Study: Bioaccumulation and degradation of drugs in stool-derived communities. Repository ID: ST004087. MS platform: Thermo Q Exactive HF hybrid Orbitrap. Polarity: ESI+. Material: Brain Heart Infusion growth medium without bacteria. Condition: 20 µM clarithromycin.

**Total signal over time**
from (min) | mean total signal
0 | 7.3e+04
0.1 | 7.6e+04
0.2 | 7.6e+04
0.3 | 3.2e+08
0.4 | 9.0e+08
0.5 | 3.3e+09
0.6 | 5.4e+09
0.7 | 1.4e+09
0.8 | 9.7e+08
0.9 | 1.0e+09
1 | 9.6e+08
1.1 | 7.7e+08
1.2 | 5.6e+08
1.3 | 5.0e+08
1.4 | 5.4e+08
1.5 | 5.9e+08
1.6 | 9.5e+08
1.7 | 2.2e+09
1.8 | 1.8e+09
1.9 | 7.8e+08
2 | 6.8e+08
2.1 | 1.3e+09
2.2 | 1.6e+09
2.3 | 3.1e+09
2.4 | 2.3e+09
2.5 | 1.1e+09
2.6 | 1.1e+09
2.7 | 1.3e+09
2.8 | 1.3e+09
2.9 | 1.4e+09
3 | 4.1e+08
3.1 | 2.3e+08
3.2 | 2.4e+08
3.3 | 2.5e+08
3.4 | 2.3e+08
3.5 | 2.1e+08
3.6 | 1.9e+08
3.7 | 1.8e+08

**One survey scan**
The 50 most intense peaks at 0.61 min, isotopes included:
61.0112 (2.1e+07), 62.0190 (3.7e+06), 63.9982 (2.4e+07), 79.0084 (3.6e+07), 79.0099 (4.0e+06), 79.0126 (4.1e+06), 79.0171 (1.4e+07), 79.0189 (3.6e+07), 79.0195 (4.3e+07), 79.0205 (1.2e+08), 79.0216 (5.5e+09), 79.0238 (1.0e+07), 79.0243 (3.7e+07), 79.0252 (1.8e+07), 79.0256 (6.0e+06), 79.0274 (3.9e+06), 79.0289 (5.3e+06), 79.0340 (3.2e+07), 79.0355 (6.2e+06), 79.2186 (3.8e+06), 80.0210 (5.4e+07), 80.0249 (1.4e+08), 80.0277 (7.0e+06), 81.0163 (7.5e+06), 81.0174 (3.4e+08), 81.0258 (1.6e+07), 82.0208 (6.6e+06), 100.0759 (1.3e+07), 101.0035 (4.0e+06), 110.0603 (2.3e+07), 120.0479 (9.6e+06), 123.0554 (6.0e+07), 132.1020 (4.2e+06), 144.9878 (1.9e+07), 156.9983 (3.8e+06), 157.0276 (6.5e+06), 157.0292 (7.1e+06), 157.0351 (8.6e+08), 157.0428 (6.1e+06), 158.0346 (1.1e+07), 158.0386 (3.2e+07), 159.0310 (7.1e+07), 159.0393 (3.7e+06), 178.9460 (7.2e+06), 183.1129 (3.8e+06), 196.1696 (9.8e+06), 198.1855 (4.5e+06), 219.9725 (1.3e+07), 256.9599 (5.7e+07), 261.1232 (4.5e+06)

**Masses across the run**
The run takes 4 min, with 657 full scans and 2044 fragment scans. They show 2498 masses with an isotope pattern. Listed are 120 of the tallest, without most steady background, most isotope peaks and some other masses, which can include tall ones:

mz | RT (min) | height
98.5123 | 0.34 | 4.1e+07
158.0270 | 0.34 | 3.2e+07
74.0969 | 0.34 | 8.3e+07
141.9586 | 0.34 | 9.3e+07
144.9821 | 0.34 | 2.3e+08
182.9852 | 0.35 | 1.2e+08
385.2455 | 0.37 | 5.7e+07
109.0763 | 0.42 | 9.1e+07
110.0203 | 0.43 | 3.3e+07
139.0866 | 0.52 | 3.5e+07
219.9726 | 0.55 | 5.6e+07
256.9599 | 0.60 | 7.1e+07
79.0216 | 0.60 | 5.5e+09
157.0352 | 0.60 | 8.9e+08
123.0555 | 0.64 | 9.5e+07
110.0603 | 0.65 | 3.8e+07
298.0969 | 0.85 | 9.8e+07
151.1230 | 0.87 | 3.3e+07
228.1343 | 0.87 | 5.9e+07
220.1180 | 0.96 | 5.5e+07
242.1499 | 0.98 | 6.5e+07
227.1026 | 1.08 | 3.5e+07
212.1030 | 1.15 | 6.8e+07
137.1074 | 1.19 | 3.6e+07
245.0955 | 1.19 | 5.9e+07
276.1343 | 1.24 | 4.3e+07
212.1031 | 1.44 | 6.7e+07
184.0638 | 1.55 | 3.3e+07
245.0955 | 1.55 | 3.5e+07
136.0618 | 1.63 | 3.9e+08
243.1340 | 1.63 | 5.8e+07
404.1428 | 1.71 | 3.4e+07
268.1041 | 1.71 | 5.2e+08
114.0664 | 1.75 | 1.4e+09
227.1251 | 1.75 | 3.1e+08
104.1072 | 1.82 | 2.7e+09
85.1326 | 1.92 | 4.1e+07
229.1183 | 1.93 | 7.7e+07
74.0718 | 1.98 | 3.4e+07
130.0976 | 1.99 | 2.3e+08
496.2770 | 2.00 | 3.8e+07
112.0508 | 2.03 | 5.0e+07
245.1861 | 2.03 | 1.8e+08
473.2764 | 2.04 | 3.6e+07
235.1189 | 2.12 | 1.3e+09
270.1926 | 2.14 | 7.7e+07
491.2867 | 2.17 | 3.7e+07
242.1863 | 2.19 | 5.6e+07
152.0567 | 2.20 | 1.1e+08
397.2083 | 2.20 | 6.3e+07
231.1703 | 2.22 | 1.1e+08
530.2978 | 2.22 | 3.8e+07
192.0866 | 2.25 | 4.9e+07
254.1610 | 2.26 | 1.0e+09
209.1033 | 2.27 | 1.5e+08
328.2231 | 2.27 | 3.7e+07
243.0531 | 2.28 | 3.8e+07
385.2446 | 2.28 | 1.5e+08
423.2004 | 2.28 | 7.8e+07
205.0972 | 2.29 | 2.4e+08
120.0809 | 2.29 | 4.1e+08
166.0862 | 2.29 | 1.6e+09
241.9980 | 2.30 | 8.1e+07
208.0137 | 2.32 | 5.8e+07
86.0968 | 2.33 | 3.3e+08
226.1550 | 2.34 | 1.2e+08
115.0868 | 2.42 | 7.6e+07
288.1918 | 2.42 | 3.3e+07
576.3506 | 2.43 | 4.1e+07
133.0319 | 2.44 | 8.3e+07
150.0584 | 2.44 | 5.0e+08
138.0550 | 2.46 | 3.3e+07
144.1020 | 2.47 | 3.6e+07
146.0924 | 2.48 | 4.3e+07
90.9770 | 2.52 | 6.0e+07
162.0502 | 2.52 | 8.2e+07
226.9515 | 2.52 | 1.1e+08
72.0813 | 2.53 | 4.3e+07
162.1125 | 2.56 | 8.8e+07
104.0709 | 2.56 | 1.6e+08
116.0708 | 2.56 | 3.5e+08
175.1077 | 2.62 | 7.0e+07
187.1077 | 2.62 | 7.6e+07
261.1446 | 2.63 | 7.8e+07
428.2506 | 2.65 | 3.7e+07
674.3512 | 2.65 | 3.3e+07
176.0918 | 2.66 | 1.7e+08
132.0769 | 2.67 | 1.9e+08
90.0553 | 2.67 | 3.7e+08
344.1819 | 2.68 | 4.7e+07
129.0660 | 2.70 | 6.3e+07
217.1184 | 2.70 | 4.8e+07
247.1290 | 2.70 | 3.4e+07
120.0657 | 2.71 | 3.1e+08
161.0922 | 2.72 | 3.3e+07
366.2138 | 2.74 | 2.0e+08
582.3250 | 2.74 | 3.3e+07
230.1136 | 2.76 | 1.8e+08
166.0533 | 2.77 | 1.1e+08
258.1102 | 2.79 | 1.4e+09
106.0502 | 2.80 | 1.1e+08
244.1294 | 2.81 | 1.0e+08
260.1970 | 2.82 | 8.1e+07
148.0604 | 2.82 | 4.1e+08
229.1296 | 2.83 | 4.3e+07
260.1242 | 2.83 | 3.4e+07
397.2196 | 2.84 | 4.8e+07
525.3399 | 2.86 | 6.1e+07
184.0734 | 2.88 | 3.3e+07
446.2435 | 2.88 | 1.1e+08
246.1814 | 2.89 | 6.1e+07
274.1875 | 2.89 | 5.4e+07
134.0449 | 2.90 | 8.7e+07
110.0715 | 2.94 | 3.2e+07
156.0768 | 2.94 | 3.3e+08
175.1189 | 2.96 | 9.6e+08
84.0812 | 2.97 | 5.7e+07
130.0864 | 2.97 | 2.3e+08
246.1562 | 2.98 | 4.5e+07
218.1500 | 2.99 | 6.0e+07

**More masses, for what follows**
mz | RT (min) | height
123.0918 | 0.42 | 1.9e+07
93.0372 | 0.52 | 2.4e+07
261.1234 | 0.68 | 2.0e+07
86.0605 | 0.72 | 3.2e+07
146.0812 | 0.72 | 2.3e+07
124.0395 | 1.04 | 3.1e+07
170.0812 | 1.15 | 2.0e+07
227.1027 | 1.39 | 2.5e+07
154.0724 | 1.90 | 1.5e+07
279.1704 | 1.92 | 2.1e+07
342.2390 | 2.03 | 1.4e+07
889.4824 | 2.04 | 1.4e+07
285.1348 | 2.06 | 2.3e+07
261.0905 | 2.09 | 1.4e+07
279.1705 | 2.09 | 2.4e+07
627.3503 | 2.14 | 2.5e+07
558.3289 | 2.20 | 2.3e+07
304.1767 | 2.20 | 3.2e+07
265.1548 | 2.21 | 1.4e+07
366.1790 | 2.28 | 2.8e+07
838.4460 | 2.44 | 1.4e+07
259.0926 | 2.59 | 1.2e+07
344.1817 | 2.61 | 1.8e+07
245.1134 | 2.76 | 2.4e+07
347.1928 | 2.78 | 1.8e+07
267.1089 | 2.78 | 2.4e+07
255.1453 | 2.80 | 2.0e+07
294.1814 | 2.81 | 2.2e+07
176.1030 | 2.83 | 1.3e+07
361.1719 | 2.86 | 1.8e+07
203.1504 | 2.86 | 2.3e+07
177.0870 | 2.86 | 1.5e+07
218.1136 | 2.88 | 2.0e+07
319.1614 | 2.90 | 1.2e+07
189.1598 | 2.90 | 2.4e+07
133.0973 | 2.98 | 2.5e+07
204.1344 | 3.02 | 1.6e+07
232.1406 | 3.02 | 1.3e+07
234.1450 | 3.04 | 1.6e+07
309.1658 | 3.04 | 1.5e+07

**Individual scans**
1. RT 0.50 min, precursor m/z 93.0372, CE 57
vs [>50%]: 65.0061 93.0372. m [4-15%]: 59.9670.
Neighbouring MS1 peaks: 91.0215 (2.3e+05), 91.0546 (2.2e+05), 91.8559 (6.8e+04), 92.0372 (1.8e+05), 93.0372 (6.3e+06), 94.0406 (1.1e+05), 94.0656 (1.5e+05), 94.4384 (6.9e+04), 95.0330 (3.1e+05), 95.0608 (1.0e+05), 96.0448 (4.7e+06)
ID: [M+H]+ of C3H8OS; best candidate, uncertain: 1-methylsulfinylethane, CCS(C)=O.
Candidates for C3H8OS [M+H]+, with the chance of each:
- 1-methylsulfinylethane, CCS(C)=O: 0.51
- not listed: 0.49
Annotated peaks:
- 93.0372 = C3H9OS+ (precursor)
- 65.0061 = CH5OS+ (C2H4 lost)

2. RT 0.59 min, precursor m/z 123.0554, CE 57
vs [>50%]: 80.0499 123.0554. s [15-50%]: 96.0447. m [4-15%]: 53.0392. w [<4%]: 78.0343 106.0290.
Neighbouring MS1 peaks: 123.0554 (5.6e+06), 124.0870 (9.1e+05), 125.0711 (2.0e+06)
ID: Neutral formula C6H6N2O ([M+H]+); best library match Nicotinamide, SMILES NC(=O)c1cccnc1.
Annotated peaks:
- 123.0554 = C6H7N2O+ (precursor)
- 106.0290 = C6H4NO+ (NH3 lost)
- 96.0447 = C5H6NO+ (HCN lost)
- 80.0499 = C5H6N+ (HNCO lost)
- 78.0343 = C5H4N+ (CH3NO lost)
- 53.0392 = C4H5+ (C2H2N2O lost)

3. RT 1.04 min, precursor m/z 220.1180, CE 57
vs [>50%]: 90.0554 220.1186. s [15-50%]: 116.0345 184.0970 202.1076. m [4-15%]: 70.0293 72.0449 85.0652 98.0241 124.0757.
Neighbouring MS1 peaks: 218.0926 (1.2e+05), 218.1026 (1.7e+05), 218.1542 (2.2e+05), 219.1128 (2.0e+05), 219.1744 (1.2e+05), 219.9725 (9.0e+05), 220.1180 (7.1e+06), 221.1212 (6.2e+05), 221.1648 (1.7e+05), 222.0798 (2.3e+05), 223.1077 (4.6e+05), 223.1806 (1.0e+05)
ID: pantothenic acid, C9H17NO5, [M+H]+, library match (level 2). SMILES C(O)(C(=O)NCCC(=O)O)C(C)(C)CO. Belongs to Organooxygen compounds.
Annotated peaks:
- 220.1186 = C9H18NO5+ (precursor)
- 202.1076 = C9H16NO4+ (H2O lost)
- 184.0970 = C9H14NO3+ (2 H2O lost)
- 124.0757 = C7H10NO+
- 116.0345 = C4H6NO3+ (*C(=O)NCCC(=O)O)
- 98.0241 = C4H4NO2+
- 90.0554 = C3H8NO2+ (C6H10O3 lost)
- 85.0652 = C5H9O+ (C4H9NO4 lost)
- 72.0449 = C3H6NO+ (C6H12O4 lost)
- 70.0293 = C3H4NO+ (C6H14O4 lost)

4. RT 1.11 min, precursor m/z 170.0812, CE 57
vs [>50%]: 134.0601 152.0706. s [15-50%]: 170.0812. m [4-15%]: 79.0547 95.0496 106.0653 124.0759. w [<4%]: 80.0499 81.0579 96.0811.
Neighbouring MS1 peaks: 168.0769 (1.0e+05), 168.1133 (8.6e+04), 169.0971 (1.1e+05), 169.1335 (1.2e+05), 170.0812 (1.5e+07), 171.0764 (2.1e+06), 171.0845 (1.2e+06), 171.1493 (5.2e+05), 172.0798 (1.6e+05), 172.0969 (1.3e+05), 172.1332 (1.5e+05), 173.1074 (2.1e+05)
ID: Putatively pyridoxine (C8H11NO3, [M+H]+): c1nc(C)c(O)c(CO)c1CO. (Organoheterocyclic compounds > Pyridines and derivatives).
Annotated peaks:
- 170.0812 = C8H12NO3+ (precursor)
- 152.0706 = C8H10NO2+ (H2O lost)
- 134.0601 = C8H8NO+ (2 H2O lost)
- 124.0759 = C7H10NO+ (CH2O2 lost)
- 106.0653 = C7H8N+ (CH2O2 + H2O lost)
- 96.0811 = C6H10N+ (C2H2O3 lost)
- 95.0496 = C6H7O+ (C2H5NO2 lost)
- 80.0499 = C5H6N+ (C3H6O3 lost)
- 79.0547 = C6H7+ (C2H5NO3 lost)

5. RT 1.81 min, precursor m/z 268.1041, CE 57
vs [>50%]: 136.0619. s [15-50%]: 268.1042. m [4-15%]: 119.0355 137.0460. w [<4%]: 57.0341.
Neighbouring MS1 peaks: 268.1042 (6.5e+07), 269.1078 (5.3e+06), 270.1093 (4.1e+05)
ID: Putatively Adenosine (C10H13N5O4, [M+H]+): Nc1ncnc2c1ncn2C1OC(CO)C(O)C1O. (Nucleosides, nucleotides, and analogues > Purine nucleosides).
Annotated peaks:
- 268.1042 = C10H14N5O4+ (precursor)
- 137.0460 = C5H5N4O+ (C5H9NO3 lost)
- 136.0619 = C5H6N5+ protonated adenine
- 119.0355 = C5H3N4+ (C5H11NO4 lost)
- 57.0341 = C3H5O+

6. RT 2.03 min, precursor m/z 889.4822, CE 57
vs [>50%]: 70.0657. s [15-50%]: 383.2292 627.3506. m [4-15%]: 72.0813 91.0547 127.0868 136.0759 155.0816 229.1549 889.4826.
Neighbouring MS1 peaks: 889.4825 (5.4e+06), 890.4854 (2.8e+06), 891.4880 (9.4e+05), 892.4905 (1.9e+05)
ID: Tentatively CCC(C)C(NC(=O)C1CCCN1C(=O)CNC(=O)C1CCCN1C(=O)C(Cc1ccccc1)NC(=O)C1CCCN1C(=O)C(Cc1ccc(O)cc1)NC(=O)C(N)C(C)C)C(=O)O or a related isomer (C46H64N8O10, [M+H]+). Likely class: Carboxylic acids and derivatives.
Candidates for C46H64N8O10 [M+H]+, with the chance of each:
- CCC(C)C(NC(=O)C1CCCN1C(=O)CNC(=O)C1CCCN1C(=O)C(Cc1ccccc1)NC(=O)C1CCCN1C(=O)C(Cc1ccc(O)cc1)NC(=O)C(N)C(C)C)C(=O)O: 0.23
- CCC(C)C(NC(=O)C1CCCN1C(=O)CNC(=O)C1CCCN1C(=O)C(Cc1ccccc1)NC(=O)C1CCCN1C(=O)C(NC(=O)C(N)Cc1ccc(O)cc1)C(C)C)C(=O)O (in silico): 0.03
- not listed: 0.74
Annotated peaks:
- 889.4826 = C46H65N8O10+ (precursor)
- 627.3506 = C32H47N6O7+
- 229.1549 = C11H21N2O3+
- 155.0816 = C7H11N2O2+
- 136.0759 = C8H10NO+
- 127.0868 = C6H11N2O+
- 91.0547 = C7H7+
- 72.0813 = C4H10N+
- 70.0657 = C4H8N+

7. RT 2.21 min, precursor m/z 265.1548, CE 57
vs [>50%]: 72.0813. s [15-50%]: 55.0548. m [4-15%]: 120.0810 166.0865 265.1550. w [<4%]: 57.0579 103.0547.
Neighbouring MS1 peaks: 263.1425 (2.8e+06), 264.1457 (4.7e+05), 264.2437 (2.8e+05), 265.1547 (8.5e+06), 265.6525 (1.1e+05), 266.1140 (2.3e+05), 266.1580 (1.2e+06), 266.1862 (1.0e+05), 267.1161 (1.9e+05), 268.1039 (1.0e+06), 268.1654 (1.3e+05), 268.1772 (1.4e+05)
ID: Putatively Valylphenylalanine (C14H20N2O3, [M+H]+): CC(C)C(N)C(=O)NC(Cc1ccccc1)C(=O)O. Class: Carboxylic acids and derivatives.
Annotated peaks:
- 265.1550 = C14H21N2O3+ (precursor)
- 166.0865 = C9H12NO2+ (*NC(Cc1ccccc1)C(=O)O)
- 120.0810 = C8H10N+ phenylalanine immonium
- 103.0547 = C8H7+ (C6H14N2O3 lost)
- 72.0813 = C4H10N+ valine immonium
- 55.0548 = C4H7+

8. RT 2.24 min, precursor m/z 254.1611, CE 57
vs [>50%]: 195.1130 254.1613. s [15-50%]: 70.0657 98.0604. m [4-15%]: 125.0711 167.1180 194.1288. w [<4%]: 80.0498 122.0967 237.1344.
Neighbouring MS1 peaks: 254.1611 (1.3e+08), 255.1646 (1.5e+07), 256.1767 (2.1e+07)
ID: Tentatively Verpacamide A, NC(N)=NCCCC1NC(=O)C2CCCN2C1=O or a related isomer (C11H19N5O2, [M+H]+). Likely class: Carboxylic acids and derivatives.
Annotated peaks:
- 254.1613 = C11H20N5O2+ (precursor)
- 195.1130 = C10H15N2O2+ (CH5N3 lost)
- 194.1288 = C10H16N3O+ (CH4N2O lost)
- 167.1180 = C9H15N2O+ (C2H5N3O lost)
- 125.0711 = C6H9N2O+ (C5H11N3O lost)
- 122.0967 = C8H12N+ (C3H8N4O2 lost)
- 98.0604 = C5H8NO+ (C6H12N4O lost)
- 70.0657 = C4H8N+ (C7H12N4O2 lost)

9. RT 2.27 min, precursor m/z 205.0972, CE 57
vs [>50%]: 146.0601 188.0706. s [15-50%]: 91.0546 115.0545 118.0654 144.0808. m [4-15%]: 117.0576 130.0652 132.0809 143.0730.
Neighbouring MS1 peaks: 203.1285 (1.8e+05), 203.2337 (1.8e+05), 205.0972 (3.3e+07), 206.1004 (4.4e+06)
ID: Tryptophan, C11H12N2O2, [M+H]+, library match (level 2). SMILES c1cccc2c(CC(N)C(=O)O)c[nH]c12.
Annotated peaks:
- 188.0706 = C11H10NO2+ (NH3 lost)
- 146.0601 = C9H8NO+ (C2H5NO lost)
- 144.0808 = C10H10N+ (CH3NO2 lost)
- 143.0730 = C10H9N+•
- 132.0809 = C9H10N+ (*Cc1c[nH]c2ccccc12)
- 130.0652 = C9H8N+ indolylmethyl (quinolinium)
- 118.0654 = C8H8N+ (*c1c[nH]c2ccccc12)
- 117.0576 = C8H7N+•
- 115.0545 = C9H7+ (C2H6N2O2 lost)
- 91.0546 = C7H7+ (C4H6N2O2 lost)

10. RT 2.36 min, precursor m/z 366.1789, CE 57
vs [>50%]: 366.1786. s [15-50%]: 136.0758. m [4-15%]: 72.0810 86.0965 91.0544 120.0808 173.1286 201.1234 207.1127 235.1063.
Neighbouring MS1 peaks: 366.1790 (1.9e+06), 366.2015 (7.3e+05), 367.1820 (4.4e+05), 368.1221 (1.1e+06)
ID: Tentatively Leu-Val-Pro, CC(C)CC(N)C(=O)NC(C(=O)N1CCCC1C(=O)O)C(C)C or a related isomer (C16H29N3O4, [M+K]+). Likely class: Carboxylic acids and derivatives. This ion alone may not settle the call.
Annotated peaks:
- 366.1786 = C16H29KN3O4+ (precursor)
- 207.1127 = C11H15N2O2+
- 201.1234 = C9H17N2O3+ (C7H12KNO lost)
- 173.1286 = C8H17N2O2+ (C8H12KNO2 lost)
- 136.0758 = C8H10NO+
- 120.0808 = C8H10N+
- 91.0544 = C7H7+
- 86.0965 = C5H12N+
- 72.0810 = C4H10N+

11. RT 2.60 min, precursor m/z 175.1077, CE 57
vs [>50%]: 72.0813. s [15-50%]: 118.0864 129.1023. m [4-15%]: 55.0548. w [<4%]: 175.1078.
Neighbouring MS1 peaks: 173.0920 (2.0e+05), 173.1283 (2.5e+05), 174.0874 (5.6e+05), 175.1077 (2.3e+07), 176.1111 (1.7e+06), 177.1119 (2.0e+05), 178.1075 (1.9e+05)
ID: Gly-Val, C7H14N2O3, [M+H]+, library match (level 2). SMILES CC(C)C(N=C(O)CN)C(=O)O. Class: Organic acids and derivatives / Carboxylic acids and derivatives.
Annotated peaks:
- 175.1078 = C7H15N2O3+ (precursor)
- 129.1023 = C6H13N2O+ (CH2O2 lost)
- 118.0864 = C5H12NO2+ (C2H3NO lost)
- 72.0813 = C4H10N+ valine immonium
- 55.0548 = C4H7+ (C3H8N2O3 lost)

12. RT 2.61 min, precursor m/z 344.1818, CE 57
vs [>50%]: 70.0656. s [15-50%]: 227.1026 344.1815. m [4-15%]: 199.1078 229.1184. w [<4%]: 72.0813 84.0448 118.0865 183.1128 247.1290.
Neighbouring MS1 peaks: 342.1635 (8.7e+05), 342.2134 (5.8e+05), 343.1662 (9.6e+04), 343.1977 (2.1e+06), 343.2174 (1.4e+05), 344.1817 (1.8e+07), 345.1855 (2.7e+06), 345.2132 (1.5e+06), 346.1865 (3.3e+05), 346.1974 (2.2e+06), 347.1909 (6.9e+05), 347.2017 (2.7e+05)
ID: Likely Pro-Glu-Val, CC(C)C(NC(=O)C(CCC(=O)O)NC(=O)C1CCCN1)C(=O)O or a close isomer (C15H25N3O6, [M+H]+). Likely class: Carboxylic acids and derivatives.
Annotated peaks:
- 344.1815 = C15H26N3O6+ (precursor)
- 229.1184 = C10H17N2O4+ (C5H9NO2 lost)
- 227.1026 = C10H15N2O4+ (C5H11NO2 lost)
- 199.1078 = C9H15N2O3+ (C6H11NO3 lost)
- 70.0656 = C4H8N+

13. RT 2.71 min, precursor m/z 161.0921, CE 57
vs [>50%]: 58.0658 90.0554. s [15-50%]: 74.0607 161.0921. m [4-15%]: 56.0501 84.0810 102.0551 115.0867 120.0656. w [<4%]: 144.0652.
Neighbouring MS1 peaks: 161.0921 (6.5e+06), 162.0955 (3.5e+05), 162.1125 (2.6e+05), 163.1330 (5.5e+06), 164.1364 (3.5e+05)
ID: Likely alanyl-L-alanine, CC(N)C(=O)NC(C)C(=O)O or a close isomer (C6H12N2O3, [M+H]+). Likely class: Carboxylic acids and derivatives.
Annotated peaks:
- 161.0921 = C6H13N2O3+ (precursor)
- 120.0656 = C4H10NO3+ (C2H3N lost)
- 115.0867 = C5H11N2O+ (CH2O2 lost)
- 102.0551 = C4H8NO2+ (C2H5NO lost)
- 90.0554 = C3H8NO2+ (C3H5NO lost)
- 84.0810 = C5H10N+ (CH3NO3 lost)
- 74.0607 = C3H8NO+ (C3H5NO2 lost)
- 58.0658 = C3H8N+ (C3H5NO3 lost)
- 56.0501 = C3H6N+ (C3H7NO3 lost)

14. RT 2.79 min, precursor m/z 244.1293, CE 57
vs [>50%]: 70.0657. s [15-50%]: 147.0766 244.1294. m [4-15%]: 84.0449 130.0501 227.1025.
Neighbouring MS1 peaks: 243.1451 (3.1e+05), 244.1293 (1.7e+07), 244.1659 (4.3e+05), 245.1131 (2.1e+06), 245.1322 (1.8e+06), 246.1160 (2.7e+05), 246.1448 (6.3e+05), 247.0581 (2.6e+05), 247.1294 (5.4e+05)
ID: Likely Pro-Gln, NC(=O)CCC(NC(=O)C1CCCN1)C(=O)O or a close isomer (C10H17N3O4, [M+H]+). Likely class: Carboxylic acids and derivatives.
Annotated peaks:
- 244.1294 = C10H18N3O4+ (precursor)
- 227.1025 = C10H15N2O4+ (NH3 lost)
- 147.0766 = C5H11N2O3+ (C5H7NO lost)
- 130.0501 = C5H8NO3+ (C5H10N2O lost)
- 84.0449 = C4H6NO+ (C6H12N2O3 lost)
- 70.0657 = C4H8N+ (C6H10N2O4 lost)

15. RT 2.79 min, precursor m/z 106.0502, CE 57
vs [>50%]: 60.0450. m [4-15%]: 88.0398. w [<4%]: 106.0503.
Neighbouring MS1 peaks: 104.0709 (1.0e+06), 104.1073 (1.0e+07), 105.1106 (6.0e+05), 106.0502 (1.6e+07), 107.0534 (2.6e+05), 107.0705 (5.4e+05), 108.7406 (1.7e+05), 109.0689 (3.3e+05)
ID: C3H7NO3, seen as [M+H]+; assigned to SERINE, NC(CO)C(=O)O. Likely class: Carboxylic acids and derivatives.
Candidates for C3H7NO3 [M+H]+, with the chance of each:
- SERINE, NC(CO)C(=O)O: 0.92
- not listed: 0.08
Annotated peaks:
- 106.0503 = C3H8NO3+ (precursor)
- 88.0398 = C3H6NO2+ (H2O lost)
- 60.0450 = C2H6NO+ (CH2O2 lost)

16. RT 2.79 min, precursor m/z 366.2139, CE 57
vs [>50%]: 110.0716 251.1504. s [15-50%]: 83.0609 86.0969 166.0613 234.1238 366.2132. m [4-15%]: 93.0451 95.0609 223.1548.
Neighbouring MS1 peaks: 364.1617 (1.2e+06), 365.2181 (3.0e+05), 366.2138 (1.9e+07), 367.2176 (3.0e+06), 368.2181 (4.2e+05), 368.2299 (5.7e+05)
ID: Tentatively CC(C)CC(N)C(=O)NC(Cc1cnc[nH]1)C(=O)N1CCCC1C(=O)O or a related isomer (C17H27N5O4, [M+H]+).
Candidates for C17H27N5O4 [M+H]+, with the chance of each:
- CC(C)CC(N)C(=O)NC(Cc1cnc[nH]1)C(=O)N1CCCC1C(=O)O: 0.39
- CCC(C)C(N)C(=O)NC(Cc1cnc[nH]1)C(=O)N1CCCC1C(=O)O: 0.17
- not listed: 0.44
Annotated peaks:
- 366.2132 = C17H28N5O4+ (precursor)
- 251.1504 = C12H19N4O2+ (C5H9NO2 lost)
- 234.1238 = C12H16N3O2+ (C5H12N2O2 lost)
- 166.0613 = C7H8N3O2+
- 110.0716 = C5H8N3+
- 95.0609 = C5H7N2+
- 93.0451 = C5H5N2+
- 86.0969 = C5H12N+
- 83.0609 = C4H7N2+

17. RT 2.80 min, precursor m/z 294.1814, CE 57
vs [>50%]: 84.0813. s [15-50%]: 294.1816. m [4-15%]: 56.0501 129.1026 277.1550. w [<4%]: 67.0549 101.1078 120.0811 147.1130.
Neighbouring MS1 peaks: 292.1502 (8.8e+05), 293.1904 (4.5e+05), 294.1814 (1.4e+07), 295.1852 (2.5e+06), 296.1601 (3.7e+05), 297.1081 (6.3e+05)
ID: Tentatively Lysylphenylalanine, NCCCCC(N)C(=O)NC(Cc1ccccc1)C(=O)O or a related isomer (C15H23N3O3, [M+H]+). Likely class: Carboxylic acids and derivatives.
Annotated peaks:
- 294.1816 = C15H24N3O3+ (precursor)
- 277.1550 = C15H21N2O3+ (NH3 lost)
- 129.1026 = C6H13N2O+ (C9H11NO2 lost)
- 84.0813 = C5H10N+
- 56.0501 = C3H6N+

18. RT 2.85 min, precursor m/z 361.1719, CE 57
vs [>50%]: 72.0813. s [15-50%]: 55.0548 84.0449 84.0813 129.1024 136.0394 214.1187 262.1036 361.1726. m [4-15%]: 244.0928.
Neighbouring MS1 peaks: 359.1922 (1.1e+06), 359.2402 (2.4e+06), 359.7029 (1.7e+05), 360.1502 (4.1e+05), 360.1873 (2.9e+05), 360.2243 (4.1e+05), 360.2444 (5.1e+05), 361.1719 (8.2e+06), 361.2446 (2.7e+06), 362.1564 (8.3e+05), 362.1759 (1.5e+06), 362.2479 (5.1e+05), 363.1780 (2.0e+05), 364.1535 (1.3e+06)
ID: Tentatively Val-Asn-Glu, CC(C)C(N)C(=O)NC(CC(N)=O)C(=O)NC(CCC(=O)O)C(=O)O or a related isomer (C14H24N4O7, [M+H]+).
Annotated peaks:
- 361.1726 = C14H25N4O7+ (precursor)
- 262.1036 = C9H16N3O6+ (C5H9NO lost)
- 244.0928 = C9H14N3O5+ (C5H11NO2 lost)
- 214.1187 = C9H16N3O3+ (C5H9NO4 lost)
- 136.0394 = C7H6NO2+
- 129.1024 = C6H13N2O+
- 84.0813 = C5H10N+
- 84.0449 = C4H6NO+
- 72.0813 = C4H10N+
- 55.0548 = C4H7+

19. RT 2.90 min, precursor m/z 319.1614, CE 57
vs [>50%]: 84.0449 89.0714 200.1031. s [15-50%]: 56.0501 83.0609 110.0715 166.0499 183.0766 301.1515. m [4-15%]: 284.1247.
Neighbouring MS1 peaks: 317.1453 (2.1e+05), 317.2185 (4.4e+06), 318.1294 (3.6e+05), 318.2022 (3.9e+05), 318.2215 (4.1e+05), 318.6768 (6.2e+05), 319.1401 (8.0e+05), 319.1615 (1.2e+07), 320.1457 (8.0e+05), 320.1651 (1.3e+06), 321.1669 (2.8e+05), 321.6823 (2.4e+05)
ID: Tentatively Ala-Gln-Thr, CC(N)C(=O)NC(CCC(N)=O)C(=O)NC(C(=O)O)C(C)O or a related isomer (C12H22N4O6, [M+H]+). Likely class: Polypeptides.
Candidates for C12H22N4O6 [M+H]+, with the chance of each:
- Ala-Gln-Thr, CC(N)C(=O)NC(CCC(N)=O)C(=O)NC(C(=O)O)C(C)O: 0.37
- not listed: 0.63
Annotated peaks:
- 301.1515 = C12H21N4O5+ (H2O lost)
- 284.1247 = C12H18N3O5+ (H2O + NH3 lost)
- 200.1031 = C8H14N3O3+ (C4H9NO3 lost)
- 183.0766 = C8H11N2O3+ (C4H12N2O3 lost)
- 166.0499 = C8H8NO3+
- 110.0715 = C5H8N3+
- 89.0714 = C3H9N2O+
- 84.0449 = C4H6NO+
- 83.0609 = C4H7N2+
- 56.0501 = C3H6N+

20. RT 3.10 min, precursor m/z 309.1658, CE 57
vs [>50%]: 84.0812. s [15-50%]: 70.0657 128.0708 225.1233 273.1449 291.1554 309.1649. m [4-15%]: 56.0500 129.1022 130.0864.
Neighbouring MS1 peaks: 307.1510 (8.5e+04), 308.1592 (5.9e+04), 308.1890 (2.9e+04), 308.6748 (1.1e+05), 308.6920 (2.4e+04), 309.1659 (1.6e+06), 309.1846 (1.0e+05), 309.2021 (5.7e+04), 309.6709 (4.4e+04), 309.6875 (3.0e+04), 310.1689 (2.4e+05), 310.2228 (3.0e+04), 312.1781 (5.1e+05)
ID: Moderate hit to fructosyl-lysine, NC(CCCCNCC(=O)C(O)C(O)C(O)CO)C(=O)O; C12H24N2O7 as [M+H]+. The formula is firmer than the structure.
Annotated peaks:
- 309.1649 = C12H25N2O7+ (precursor)
- 291.1554 = C12H23N2O6+ (H2O lost)
- 273.1449 = C12H21N2O5+ (2 H2O lost)
- 225.1233 = C11H17N2O3+
- 130.0864 = C6H12NO2+ (C6H13NO5 lost)
- 128.0708 = C6H10NO2+ (C6H15NO5 lost)
- 84.0812 = C5H10N+
- 70.0657 = C4H8N+
- 56.0500 = C3H6N+

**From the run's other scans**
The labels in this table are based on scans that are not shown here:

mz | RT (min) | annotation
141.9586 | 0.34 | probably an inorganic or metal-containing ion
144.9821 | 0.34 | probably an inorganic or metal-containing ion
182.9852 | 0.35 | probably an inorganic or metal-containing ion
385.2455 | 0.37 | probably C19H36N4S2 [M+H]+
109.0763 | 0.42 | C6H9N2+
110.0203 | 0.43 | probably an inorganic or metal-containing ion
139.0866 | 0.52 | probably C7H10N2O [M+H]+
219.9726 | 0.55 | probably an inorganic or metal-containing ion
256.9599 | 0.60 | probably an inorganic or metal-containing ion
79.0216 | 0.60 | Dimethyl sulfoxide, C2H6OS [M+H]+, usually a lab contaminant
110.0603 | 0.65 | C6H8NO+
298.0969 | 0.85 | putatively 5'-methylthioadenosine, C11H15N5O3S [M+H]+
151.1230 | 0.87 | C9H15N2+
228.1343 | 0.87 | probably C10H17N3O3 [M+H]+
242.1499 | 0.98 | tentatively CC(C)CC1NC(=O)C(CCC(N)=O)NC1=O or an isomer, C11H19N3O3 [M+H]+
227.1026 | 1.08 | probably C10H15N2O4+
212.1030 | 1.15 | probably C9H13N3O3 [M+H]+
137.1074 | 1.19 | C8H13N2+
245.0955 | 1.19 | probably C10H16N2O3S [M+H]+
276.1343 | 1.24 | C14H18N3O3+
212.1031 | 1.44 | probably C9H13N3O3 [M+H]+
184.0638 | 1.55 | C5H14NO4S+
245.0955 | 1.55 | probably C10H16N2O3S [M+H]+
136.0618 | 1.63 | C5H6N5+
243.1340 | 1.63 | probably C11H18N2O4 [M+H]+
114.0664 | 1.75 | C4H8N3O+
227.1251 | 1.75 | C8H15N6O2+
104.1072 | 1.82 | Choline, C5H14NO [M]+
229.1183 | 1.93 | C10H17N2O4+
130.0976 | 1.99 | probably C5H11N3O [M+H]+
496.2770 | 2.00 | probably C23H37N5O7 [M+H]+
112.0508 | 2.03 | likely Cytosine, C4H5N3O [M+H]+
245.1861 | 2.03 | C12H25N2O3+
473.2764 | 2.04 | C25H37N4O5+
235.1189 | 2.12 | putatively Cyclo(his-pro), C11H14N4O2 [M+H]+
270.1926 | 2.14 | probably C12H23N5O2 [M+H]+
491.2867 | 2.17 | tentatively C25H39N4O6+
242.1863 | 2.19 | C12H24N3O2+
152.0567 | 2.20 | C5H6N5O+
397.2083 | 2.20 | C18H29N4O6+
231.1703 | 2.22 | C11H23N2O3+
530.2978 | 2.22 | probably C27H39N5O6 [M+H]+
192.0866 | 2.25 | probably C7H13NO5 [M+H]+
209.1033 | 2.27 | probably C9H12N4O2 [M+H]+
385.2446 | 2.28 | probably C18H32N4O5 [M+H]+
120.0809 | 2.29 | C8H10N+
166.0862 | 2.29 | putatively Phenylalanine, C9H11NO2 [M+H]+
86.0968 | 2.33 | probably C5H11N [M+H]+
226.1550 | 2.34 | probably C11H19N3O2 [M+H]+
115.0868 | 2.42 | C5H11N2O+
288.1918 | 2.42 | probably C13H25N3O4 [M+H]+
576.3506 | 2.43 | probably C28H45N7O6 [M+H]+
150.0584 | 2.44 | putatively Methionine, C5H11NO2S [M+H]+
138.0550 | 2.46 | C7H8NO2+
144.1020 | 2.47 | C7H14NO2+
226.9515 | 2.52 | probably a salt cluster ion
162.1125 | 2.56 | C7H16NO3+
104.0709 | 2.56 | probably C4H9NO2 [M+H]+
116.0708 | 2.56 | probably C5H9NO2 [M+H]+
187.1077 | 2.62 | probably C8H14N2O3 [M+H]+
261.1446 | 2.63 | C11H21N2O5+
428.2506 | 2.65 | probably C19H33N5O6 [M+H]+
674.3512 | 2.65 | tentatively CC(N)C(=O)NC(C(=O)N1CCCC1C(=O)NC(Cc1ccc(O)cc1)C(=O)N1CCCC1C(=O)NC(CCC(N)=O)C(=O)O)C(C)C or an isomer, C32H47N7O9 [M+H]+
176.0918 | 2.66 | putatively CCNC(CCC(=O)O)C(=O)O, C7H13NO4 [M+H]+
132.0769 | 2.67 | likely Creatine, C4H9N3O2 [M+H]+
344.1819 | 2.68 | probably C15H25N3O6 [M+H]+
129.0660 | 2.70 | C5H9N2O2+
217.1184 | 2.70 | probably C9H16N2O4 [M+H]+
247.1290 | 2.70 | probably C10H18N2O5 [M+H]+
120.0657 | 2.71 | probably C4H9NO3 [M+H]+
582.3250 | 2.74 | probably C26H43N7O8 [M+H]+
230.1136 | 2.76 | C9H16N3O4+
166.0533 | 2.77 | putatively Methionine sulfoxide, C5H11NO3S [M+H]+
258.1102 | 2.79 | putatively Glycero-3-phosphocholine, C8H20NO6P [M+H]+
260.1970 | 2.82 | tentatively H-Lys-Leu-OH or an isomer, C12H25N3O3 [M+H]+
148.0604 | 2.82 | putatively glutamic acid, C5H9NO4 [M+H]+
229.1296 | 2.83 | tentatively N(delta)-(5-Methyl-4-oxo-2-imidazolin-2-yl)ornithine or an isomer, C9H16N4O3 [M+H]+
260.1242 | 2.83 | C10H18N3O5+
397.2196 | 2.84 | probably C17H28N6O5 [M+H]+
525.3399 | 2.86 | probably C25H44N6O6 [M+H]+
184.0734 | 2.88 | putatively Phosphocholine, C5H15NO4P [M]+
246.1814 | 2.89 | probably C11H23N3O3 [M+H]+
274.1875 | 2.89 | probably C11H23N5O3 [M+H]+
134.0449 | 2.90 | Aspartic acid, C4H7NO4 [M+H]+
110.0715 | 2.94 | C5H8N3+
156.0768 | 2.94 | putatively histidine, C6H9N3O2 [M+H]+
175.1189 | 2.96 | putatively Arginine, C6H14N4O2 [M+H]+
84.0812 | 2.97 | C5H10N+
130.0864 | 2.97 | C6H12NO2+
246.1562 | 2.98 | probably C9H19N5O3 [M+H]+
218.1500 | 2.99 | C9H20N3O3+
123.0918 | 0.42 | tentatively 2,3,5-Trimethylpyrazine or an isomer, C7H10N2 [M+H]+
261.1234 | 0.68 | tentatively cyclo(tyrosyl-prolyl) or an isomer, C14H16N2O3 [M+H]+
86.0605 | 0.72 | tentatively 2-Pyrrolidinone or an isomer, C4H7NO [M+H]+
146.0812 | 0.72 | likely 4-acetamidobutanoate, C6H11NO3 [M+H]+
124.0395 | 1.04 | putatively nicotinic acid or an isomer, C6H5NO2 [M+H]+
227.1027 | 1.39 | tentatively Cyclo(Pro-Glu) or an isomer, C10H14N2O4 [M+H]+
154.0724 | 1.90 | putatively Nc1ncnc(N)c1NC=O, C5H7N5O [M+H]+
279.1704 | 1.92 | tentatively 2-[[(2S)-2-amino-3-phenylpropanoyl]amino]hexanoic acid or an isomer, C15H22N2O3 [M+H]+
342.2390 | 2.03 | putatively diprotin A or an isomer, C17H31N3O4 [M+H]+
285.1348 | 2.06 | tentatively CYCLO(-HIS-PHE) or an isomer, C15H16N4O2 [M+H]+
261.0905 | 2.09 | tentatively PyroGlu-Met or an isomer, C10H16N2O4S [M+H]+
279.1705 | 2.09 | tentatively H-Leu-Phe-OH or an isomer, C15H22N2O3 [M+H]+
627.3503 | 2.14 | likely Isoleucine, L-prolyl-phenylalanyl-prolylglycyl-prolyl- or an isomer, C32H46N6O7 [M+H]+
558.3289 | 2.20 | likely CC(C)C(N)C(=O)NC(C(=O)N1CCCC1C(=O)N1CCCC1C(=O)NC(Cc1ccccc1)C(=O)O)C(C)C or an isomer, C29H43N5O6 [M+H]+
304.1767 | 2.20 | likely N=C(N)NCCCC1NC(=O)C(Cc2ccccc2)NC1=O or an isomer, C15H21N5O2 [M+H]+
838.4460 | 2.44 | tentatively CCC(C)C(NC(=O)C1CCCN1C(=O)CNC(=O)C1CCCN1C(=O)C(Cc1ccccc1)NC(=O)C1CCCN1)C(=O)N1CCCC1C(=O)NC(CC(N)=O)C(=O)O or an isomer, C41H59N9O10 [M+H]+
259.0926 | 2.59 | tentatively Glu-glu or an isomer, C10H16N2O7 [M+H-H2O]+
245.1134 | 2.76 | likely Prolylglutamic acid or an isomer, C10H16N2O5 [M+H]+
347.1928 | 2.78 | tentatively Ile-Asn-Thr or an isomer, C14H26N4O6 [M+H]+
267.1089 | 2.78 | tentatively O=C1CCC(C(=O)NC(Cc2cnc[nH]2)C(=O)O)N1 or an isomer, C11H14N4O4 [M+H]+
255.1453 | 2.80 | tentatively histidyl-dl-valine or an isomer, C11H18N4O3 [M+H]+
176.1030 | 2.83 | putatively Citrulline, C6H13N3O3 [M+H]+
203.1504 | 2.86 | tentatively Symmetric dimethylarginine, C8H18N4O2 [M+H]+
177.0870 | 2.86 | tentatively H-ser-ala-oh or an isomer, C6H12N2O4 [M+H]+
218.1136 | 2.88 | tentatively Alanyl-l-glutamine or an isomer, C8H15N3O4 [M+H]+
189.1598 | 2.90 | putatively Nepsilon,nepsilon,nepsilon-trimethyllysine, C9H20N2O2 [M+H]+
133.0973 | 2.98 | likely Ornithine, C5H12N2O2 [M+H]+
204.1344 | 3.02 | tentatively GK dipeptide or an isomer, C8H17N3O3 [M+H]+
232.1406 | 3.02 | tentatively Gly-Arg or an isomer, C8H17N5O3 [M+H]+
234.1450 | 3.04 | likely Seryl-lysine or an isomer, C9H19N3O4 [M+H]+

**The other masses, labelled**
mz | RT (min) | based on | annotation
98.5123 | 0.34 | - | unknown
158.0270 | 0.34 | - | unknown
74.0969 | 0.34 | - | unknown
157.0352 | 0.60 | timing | probably [2M+H]+ of the molecule that gives 79.0216 (Dimethyl sulfoxide), usually a lab contaminant
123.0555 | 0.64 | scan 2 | putatively Nicotinamide, C6H6N2O [M+H]+
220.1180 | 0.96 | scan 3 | putatively pantothenic acid, C9H17NO5 [M+H]+
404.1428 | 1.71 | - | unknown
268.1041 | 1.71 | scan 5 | putatively Adenosine, C10H13N5O4 [M+H]+
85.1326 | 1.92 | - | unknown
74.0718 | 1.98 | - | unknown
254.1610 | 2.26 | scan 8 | tentatively Verpacamide A or an isomer, C11H19N5O2 [M+H]+
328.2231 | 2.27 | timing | probably [M+H]+ of the molecule that gives 366.1790 (tentatively Leu-Val-Pro or an isomer)
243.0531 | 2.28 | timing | probably [M+K]+ of the molecule that gives 205.0972 (putatively Tryptophan)
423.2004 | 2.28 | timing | probably [M+K]+ of the molecule that gives 385.2446 (C18H32N4O5)
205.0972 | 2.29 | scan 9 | putatively Tryptophan, C11H12N2O2 [M+H]+
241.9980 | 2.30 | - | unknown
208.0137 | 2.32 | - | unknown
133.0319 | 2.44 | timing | probably [M+H-NH3]+ of the molecule that gives 150.0584 (putatively Methionine)
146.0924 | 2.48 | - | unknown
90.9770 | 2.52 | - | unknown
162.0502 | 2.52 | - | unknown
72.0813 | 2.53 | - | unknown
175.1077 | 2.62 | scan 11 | putatively Gly-Val, C7H14N2O3 [M+H]+
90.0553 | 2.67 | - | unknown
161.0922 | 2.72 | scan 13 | likely alanyl-L-alanine or an isomer, C6H12N2O3 [M+H]+
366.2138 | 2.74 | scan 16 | tentatively CC(C)CC(N)C(=O)NC(Cc1cnc[nH]1)C(=O)N1CCCC1C(=O)O or an isomer, C17H27N5O4 [M+H]+
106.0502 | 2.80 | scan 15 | SERINE, C3H7NO3 [M+H]+
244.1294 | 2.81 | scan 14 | likely Pro-Gln or an isomer, C10H17N3O4 [M+H]+
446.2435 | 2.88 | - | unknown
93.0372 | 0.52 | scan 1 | tentatively 1-methylsulfinylethane, C3H8OS [M+H]+
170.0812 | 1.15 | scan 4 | putatively pyridoxine, C8H11NO3 [M+H]+
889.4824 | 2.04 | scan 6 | tentatively CCC(C)C(NC(=O)C1CCCN1C(=O)CNC(=O)C1CCCN1C(=O)C(Cc1ccccc1)NC(=O)C1CCCN1C(=O)C(Cc1ccc(O)cc1)NC(=O)C(N)C(C)C)C(=O)O or an isomer, C46H64N8O10 [M+H]+
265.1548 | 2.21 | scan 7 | putatively Valylphenylalanine, C14H20N2O3 [M+H]+
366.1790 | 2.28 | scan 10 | tentatively Leu-Val-Pro or an isomer, C16H29N3O4 [M+K]+
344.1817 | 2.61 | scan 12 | likely Pro-Glu-Val or an isomer, C15H25N3O6 [M+H]+
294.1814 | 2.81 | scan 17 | tentatively Lysylphenylalanine or an isomer, C15H23N3O3 [M+H]+
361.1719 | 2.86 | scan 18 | tentatively Val-Asn-Glu or an isomer, C14H24N4O7 [M+H]+
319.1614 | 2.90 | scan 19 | tentatively Ala-Gln-Thr or an isomer, C12H22N4O6 [M+H]+
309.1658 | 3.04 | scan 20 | tentatively fructosyl-lysine or an isomer, C12H24N2O7 [M+H]+

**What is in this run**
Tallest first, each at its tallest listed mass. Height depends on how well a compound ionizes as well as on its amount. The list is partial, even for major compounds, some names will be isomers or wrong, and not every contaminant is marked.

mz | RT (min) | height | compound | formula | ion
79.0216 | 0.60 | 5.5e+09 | Dimethyl sulfoxide, usually a lab contaminant | C2H6OS | [M+H]+
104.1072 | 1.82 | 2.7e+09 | Choline | C5H14NO | [M]+
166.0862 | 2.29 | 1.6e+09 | putatively Phenylalanine | C9H11NO2 | [M+H]+
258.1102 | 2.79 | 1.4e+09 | putatively Glycero-3-phosphocholine | C8H20NO6P | [M+H]+
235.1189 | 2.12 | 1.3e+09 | putatively Cyclo(his-pro) | C11H14N4O2 | [M+H]+
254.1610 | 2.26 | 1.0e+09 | tentatively Verpacamide A or an isomer | C11H19N5O2 | [M+H]+
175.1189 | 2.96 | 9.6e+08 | putatively Arginine | C6H14N4O2 | [M+H]+
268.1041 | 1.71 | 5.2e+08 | putatively Adenosine | C10H13N5O4 | [M+H]+
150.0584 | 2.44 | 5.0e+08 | putatively Methionine | C5H11NO2S | [M+H]+
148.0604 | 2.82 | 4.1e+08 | putatively glutamic acid | C5H9NO4 | [M+H]+
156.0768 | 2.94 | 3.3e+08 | putatively histidine | C6H9N3O2 | [M+H]+
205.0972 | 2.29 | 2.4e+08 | putatively Tryptophan | C11H12N2O2 | [M+H]+
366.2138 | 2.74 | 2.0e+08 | tentatively CC(C)CC(N)C(=O)NC(Cc1cnc[nH]1)C(=O)N1CCCC1C(=O)O or an isomer | C17H27N5O4 | [M+H]+
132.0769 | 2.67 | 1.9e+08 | likely Creatine | C4H9N3O2 | [M+H]+
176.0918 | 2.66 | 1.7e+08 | putatively CCNC(CCC(=O)O)C(=O)O | C7H13NO4 | [M+H]+
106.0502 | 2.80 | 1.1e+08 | SERINE | C3H7NO3 | [M+H]+
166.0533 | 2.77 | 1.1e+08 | putatively Methionine sulfoxide | C5H11NO3S | [M+H]+
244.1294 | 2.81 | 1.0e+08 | likely Pro-Gln or an isomer | C10H17N3O4 | [M+H]+
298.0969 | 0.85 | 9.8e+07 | putatively 5'-methylthioadenosine | C11H15N5O3S | [M+H]+
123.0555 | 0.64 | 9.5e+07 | putatively Nicotinamide | C6H6N2O | [M+H]+
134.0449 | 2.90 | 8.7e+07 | Aspartic acid | C4H7NO4 | [M+H]+
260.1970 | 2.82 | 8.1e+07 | tentatively H-Lys-Leu-OH or an isomer | C12H25N3O3 | [M+H]+
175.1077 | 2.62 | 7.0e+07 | putatively Gly-Val | C7H14N2O3 | [M+H]+
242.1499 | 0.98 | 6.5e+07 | tentatively CC(C)CC1NC(=O)C(CCC(N)=O)NC1=O or an isomer | C11H19N3O3 | [M+H]+
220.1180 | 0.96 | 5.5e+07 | putatively pantothenic acid | C9H17NO5 | [M+H]+
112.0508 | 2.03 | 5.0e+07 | likely Cytosine | C4H5N3O | [M+H]+
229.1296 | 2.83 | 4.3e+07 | tentatively N(delta)-(5-Methyl-4-oxo-2-imidazolin-2-yl)ornithine or an isomer | C9H16N4O3 | [M+H]+
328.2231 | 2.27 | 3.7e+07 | tentatively Leu-Val-Pro or an isomer | C16H29N3O4 | probably [M+H]+
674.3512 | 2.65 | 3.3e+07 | tentatively CC(N)C(=O)NC(C(=O)N1CCCC1C(=O)NC(Cc1ccc(O)cc1)C(=O)N1CCCC1C(=O)NC(CCC(N)=O)C(=O)O)C(C)C or an isomer | C32H47N7O9 | [M+H]+
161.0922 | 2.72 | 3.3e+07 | likely alanyl-L-alanine or an isomer | C6H12N2O3 | [M+H]+
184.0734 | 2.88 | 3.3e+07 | putatively Phosphocholine | C5H15NO4P | [M]+
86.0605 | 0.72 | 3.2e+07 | tentatively 2-Pyrrolidinone or an isomer | C4H7NO | [M+H]+
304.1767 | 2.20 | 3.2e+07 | likely N=C(N)NCCCC1NC(=O)C(Cc2ccccc2)NC1=O or an isomer | C15H21N5O2 | [M+H]+
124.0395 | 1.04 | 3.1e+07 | putatively nicotinic acid or an isomer | C6H5NO2 | [M+H]+
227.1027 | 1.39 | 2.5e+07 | tentatively Cyclo(Pro-Glu) or an isomer | C10H14N2O4 | [M+H]+
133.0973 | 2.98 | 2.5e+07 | likely Ornithine | C5H12N2O2 | [M+H]+
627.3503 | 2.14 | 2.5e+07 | likely Isoleucine, L-prolyl-phenylalanyl-prolylglycyl-prolyl- or an isomer | C32H46N6O7 | [M+H]+
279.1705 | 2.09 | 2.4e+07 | tentatively H-Leu-Phe-OH or an isomer | C15H22N2O3 | [M+H]+
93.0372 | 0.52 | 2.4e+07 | tentatively 1-methylsulfinylethane | C3H8OS | [M+H]+
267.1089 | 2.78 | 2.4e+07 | tentatively O=C1CCC(C(=O)NC(Cc2cnc[nH]2)C(=O)O)N1 or an isomer | C11H14N4O4 | [M+H]+
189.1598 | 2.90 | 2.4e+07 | putatively Nepsilon,nepsilon,nepsilon-trimethyllysine | C9H20N2O2 | [M+H]+
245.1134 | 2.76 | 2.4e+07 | likely Prolylglutamic acid or an isomer | C10H16N2O5 | [M+H]+
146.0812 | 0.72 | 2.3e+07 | likely 4-acetamidobutanoate | C6H11NO3 | [M+H]+
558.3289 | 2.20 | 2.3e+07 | likely CC(C)C(N)C(=O)NC(C(=O)N1CCCC1C(=O)N1CCCC1C(=O)NC(Cc1ccccc1)C(=O)O)C(C)C or an isomer | C29H43N5O6 | [M+H]+
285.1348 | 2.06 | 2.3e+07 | tentatively CYCLO(-HIS-PHE) or an isomer | C15H16N4O2 | [M+H]+
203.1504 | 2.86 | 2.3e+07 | tentatively Symmetric dimethylarginine | C8H18N4O2 | [M+H]+
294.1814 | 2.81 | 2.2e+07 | tentatively Lysylphenylalanine or an isomer | C15H23N3O3 | [M+H]+
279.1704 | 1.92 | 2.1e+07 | tentatively 2-[[(2S)-2-amino-3-phenylpropanoyl]amino]hexanoic acid or an isomer | C15H22N2O3 | [M+H]+
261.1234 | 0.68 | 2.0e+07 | tentatively cyclo(tyrosyl-prolyl) or an isomer | C14H16N2O3 | [M+H]+
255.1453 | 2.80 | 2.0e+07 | tentatively histidyl-dl-valine or an isomer | C11H18N4O3 | [M+H]+
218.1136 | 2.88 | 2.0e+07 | tentatively Alanyl-l-glutamine or an isomer | C8H15N3O4 | [M+H]+
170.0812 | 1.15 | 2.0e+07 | putatively pyridoxine | C8H11NO3 | [M+H]+
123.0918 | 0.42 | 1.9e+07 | tentatively 2,3,5-Trimethylpyrazine or an isomer | C7H10N2 | [M+H]+
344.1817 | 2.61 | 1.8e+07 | likely Pro-Glu-Val or an isomer | C15H25N3O6 | [M+H]+
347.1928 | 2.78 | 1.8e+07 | tentatively Ile-Asn-Thr or an isomer | C14H26N4O6 | [M+H]+
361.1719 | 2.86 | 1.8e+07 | tentatively Val-Asn-Glu or an isomer | C14H24N4O7 | [M+H]+
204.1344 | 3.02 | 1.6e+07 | tentatively GK dipeptide or an isomer | C8H17N3O3 | [M+H]+
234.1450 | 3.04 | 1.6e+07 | likely Seryl-lysine or an isomer | C9H19N3O4 | [M+H]+
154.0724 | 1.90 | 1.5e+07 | putatively Nc1ncnc(N)c1NC=O | C5H7N5O | [M+H]+
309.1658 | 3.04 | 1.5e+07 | tentatively fructosyl-lysine or an isomer | C12H24N2O7 | [M+H]+
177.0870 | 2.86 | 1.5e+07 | tentatively H-ser-ala-oh or an isomer | C6H12N2O4 | [M+H]+
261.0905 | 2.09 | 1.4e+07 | tentatively PyroGlu-Met or an isomer | C10H16N2O4S | [M+H]+
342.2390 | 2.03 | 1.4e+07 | putatively diprotin A or an isomer | C17H31N3O4 | [M+H]+
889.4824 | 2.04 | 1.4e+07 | tentatively CCC(C)C(NC(=O)C1CCCN1C(=O)CNC(=O)C1CCCN1C(=O)C(Cc1ccccc1)NC(=O)C1CCCN1C(=O)C(Cc1ccc(O)cc1)NC(=O)C(N)C(C)C)C(=O)O or an isomer | C46H64N8O10 | [M+H]+
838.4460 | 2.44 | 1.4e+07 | tentatively CCC(C)C(NC(=O)C1CCCN1C(=O)CNC(=O)C1CCCN1C(=O)C(Cc1ccccc1)NC(=O)C1CCCN1)C(=O)N1CCCC1C(=O)NC(CC(N)=O)C(=O)O or an isomer | C41H59N9O10 | [M+H]+
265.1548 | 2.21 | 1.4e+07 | putatively Valylphenylalanine | C14H20N2O3 | [M+H]+
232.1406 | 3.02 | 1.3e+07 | tentatively Gly-Arg or an isomer | C8H17N5O3 | [M+H]+
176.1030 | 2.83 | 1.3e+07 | putatively Citrulline | C6H13N3O3 | [M+H]+
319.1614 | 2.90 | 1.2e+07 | tentatively Ala-Gln-Thr or an isomer | C12H22N4O6 | [M+H]+
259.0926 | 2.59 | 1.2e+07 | tentatively Glu-glu or an isomer | C10H16N2O7 | [M+H-H2O]+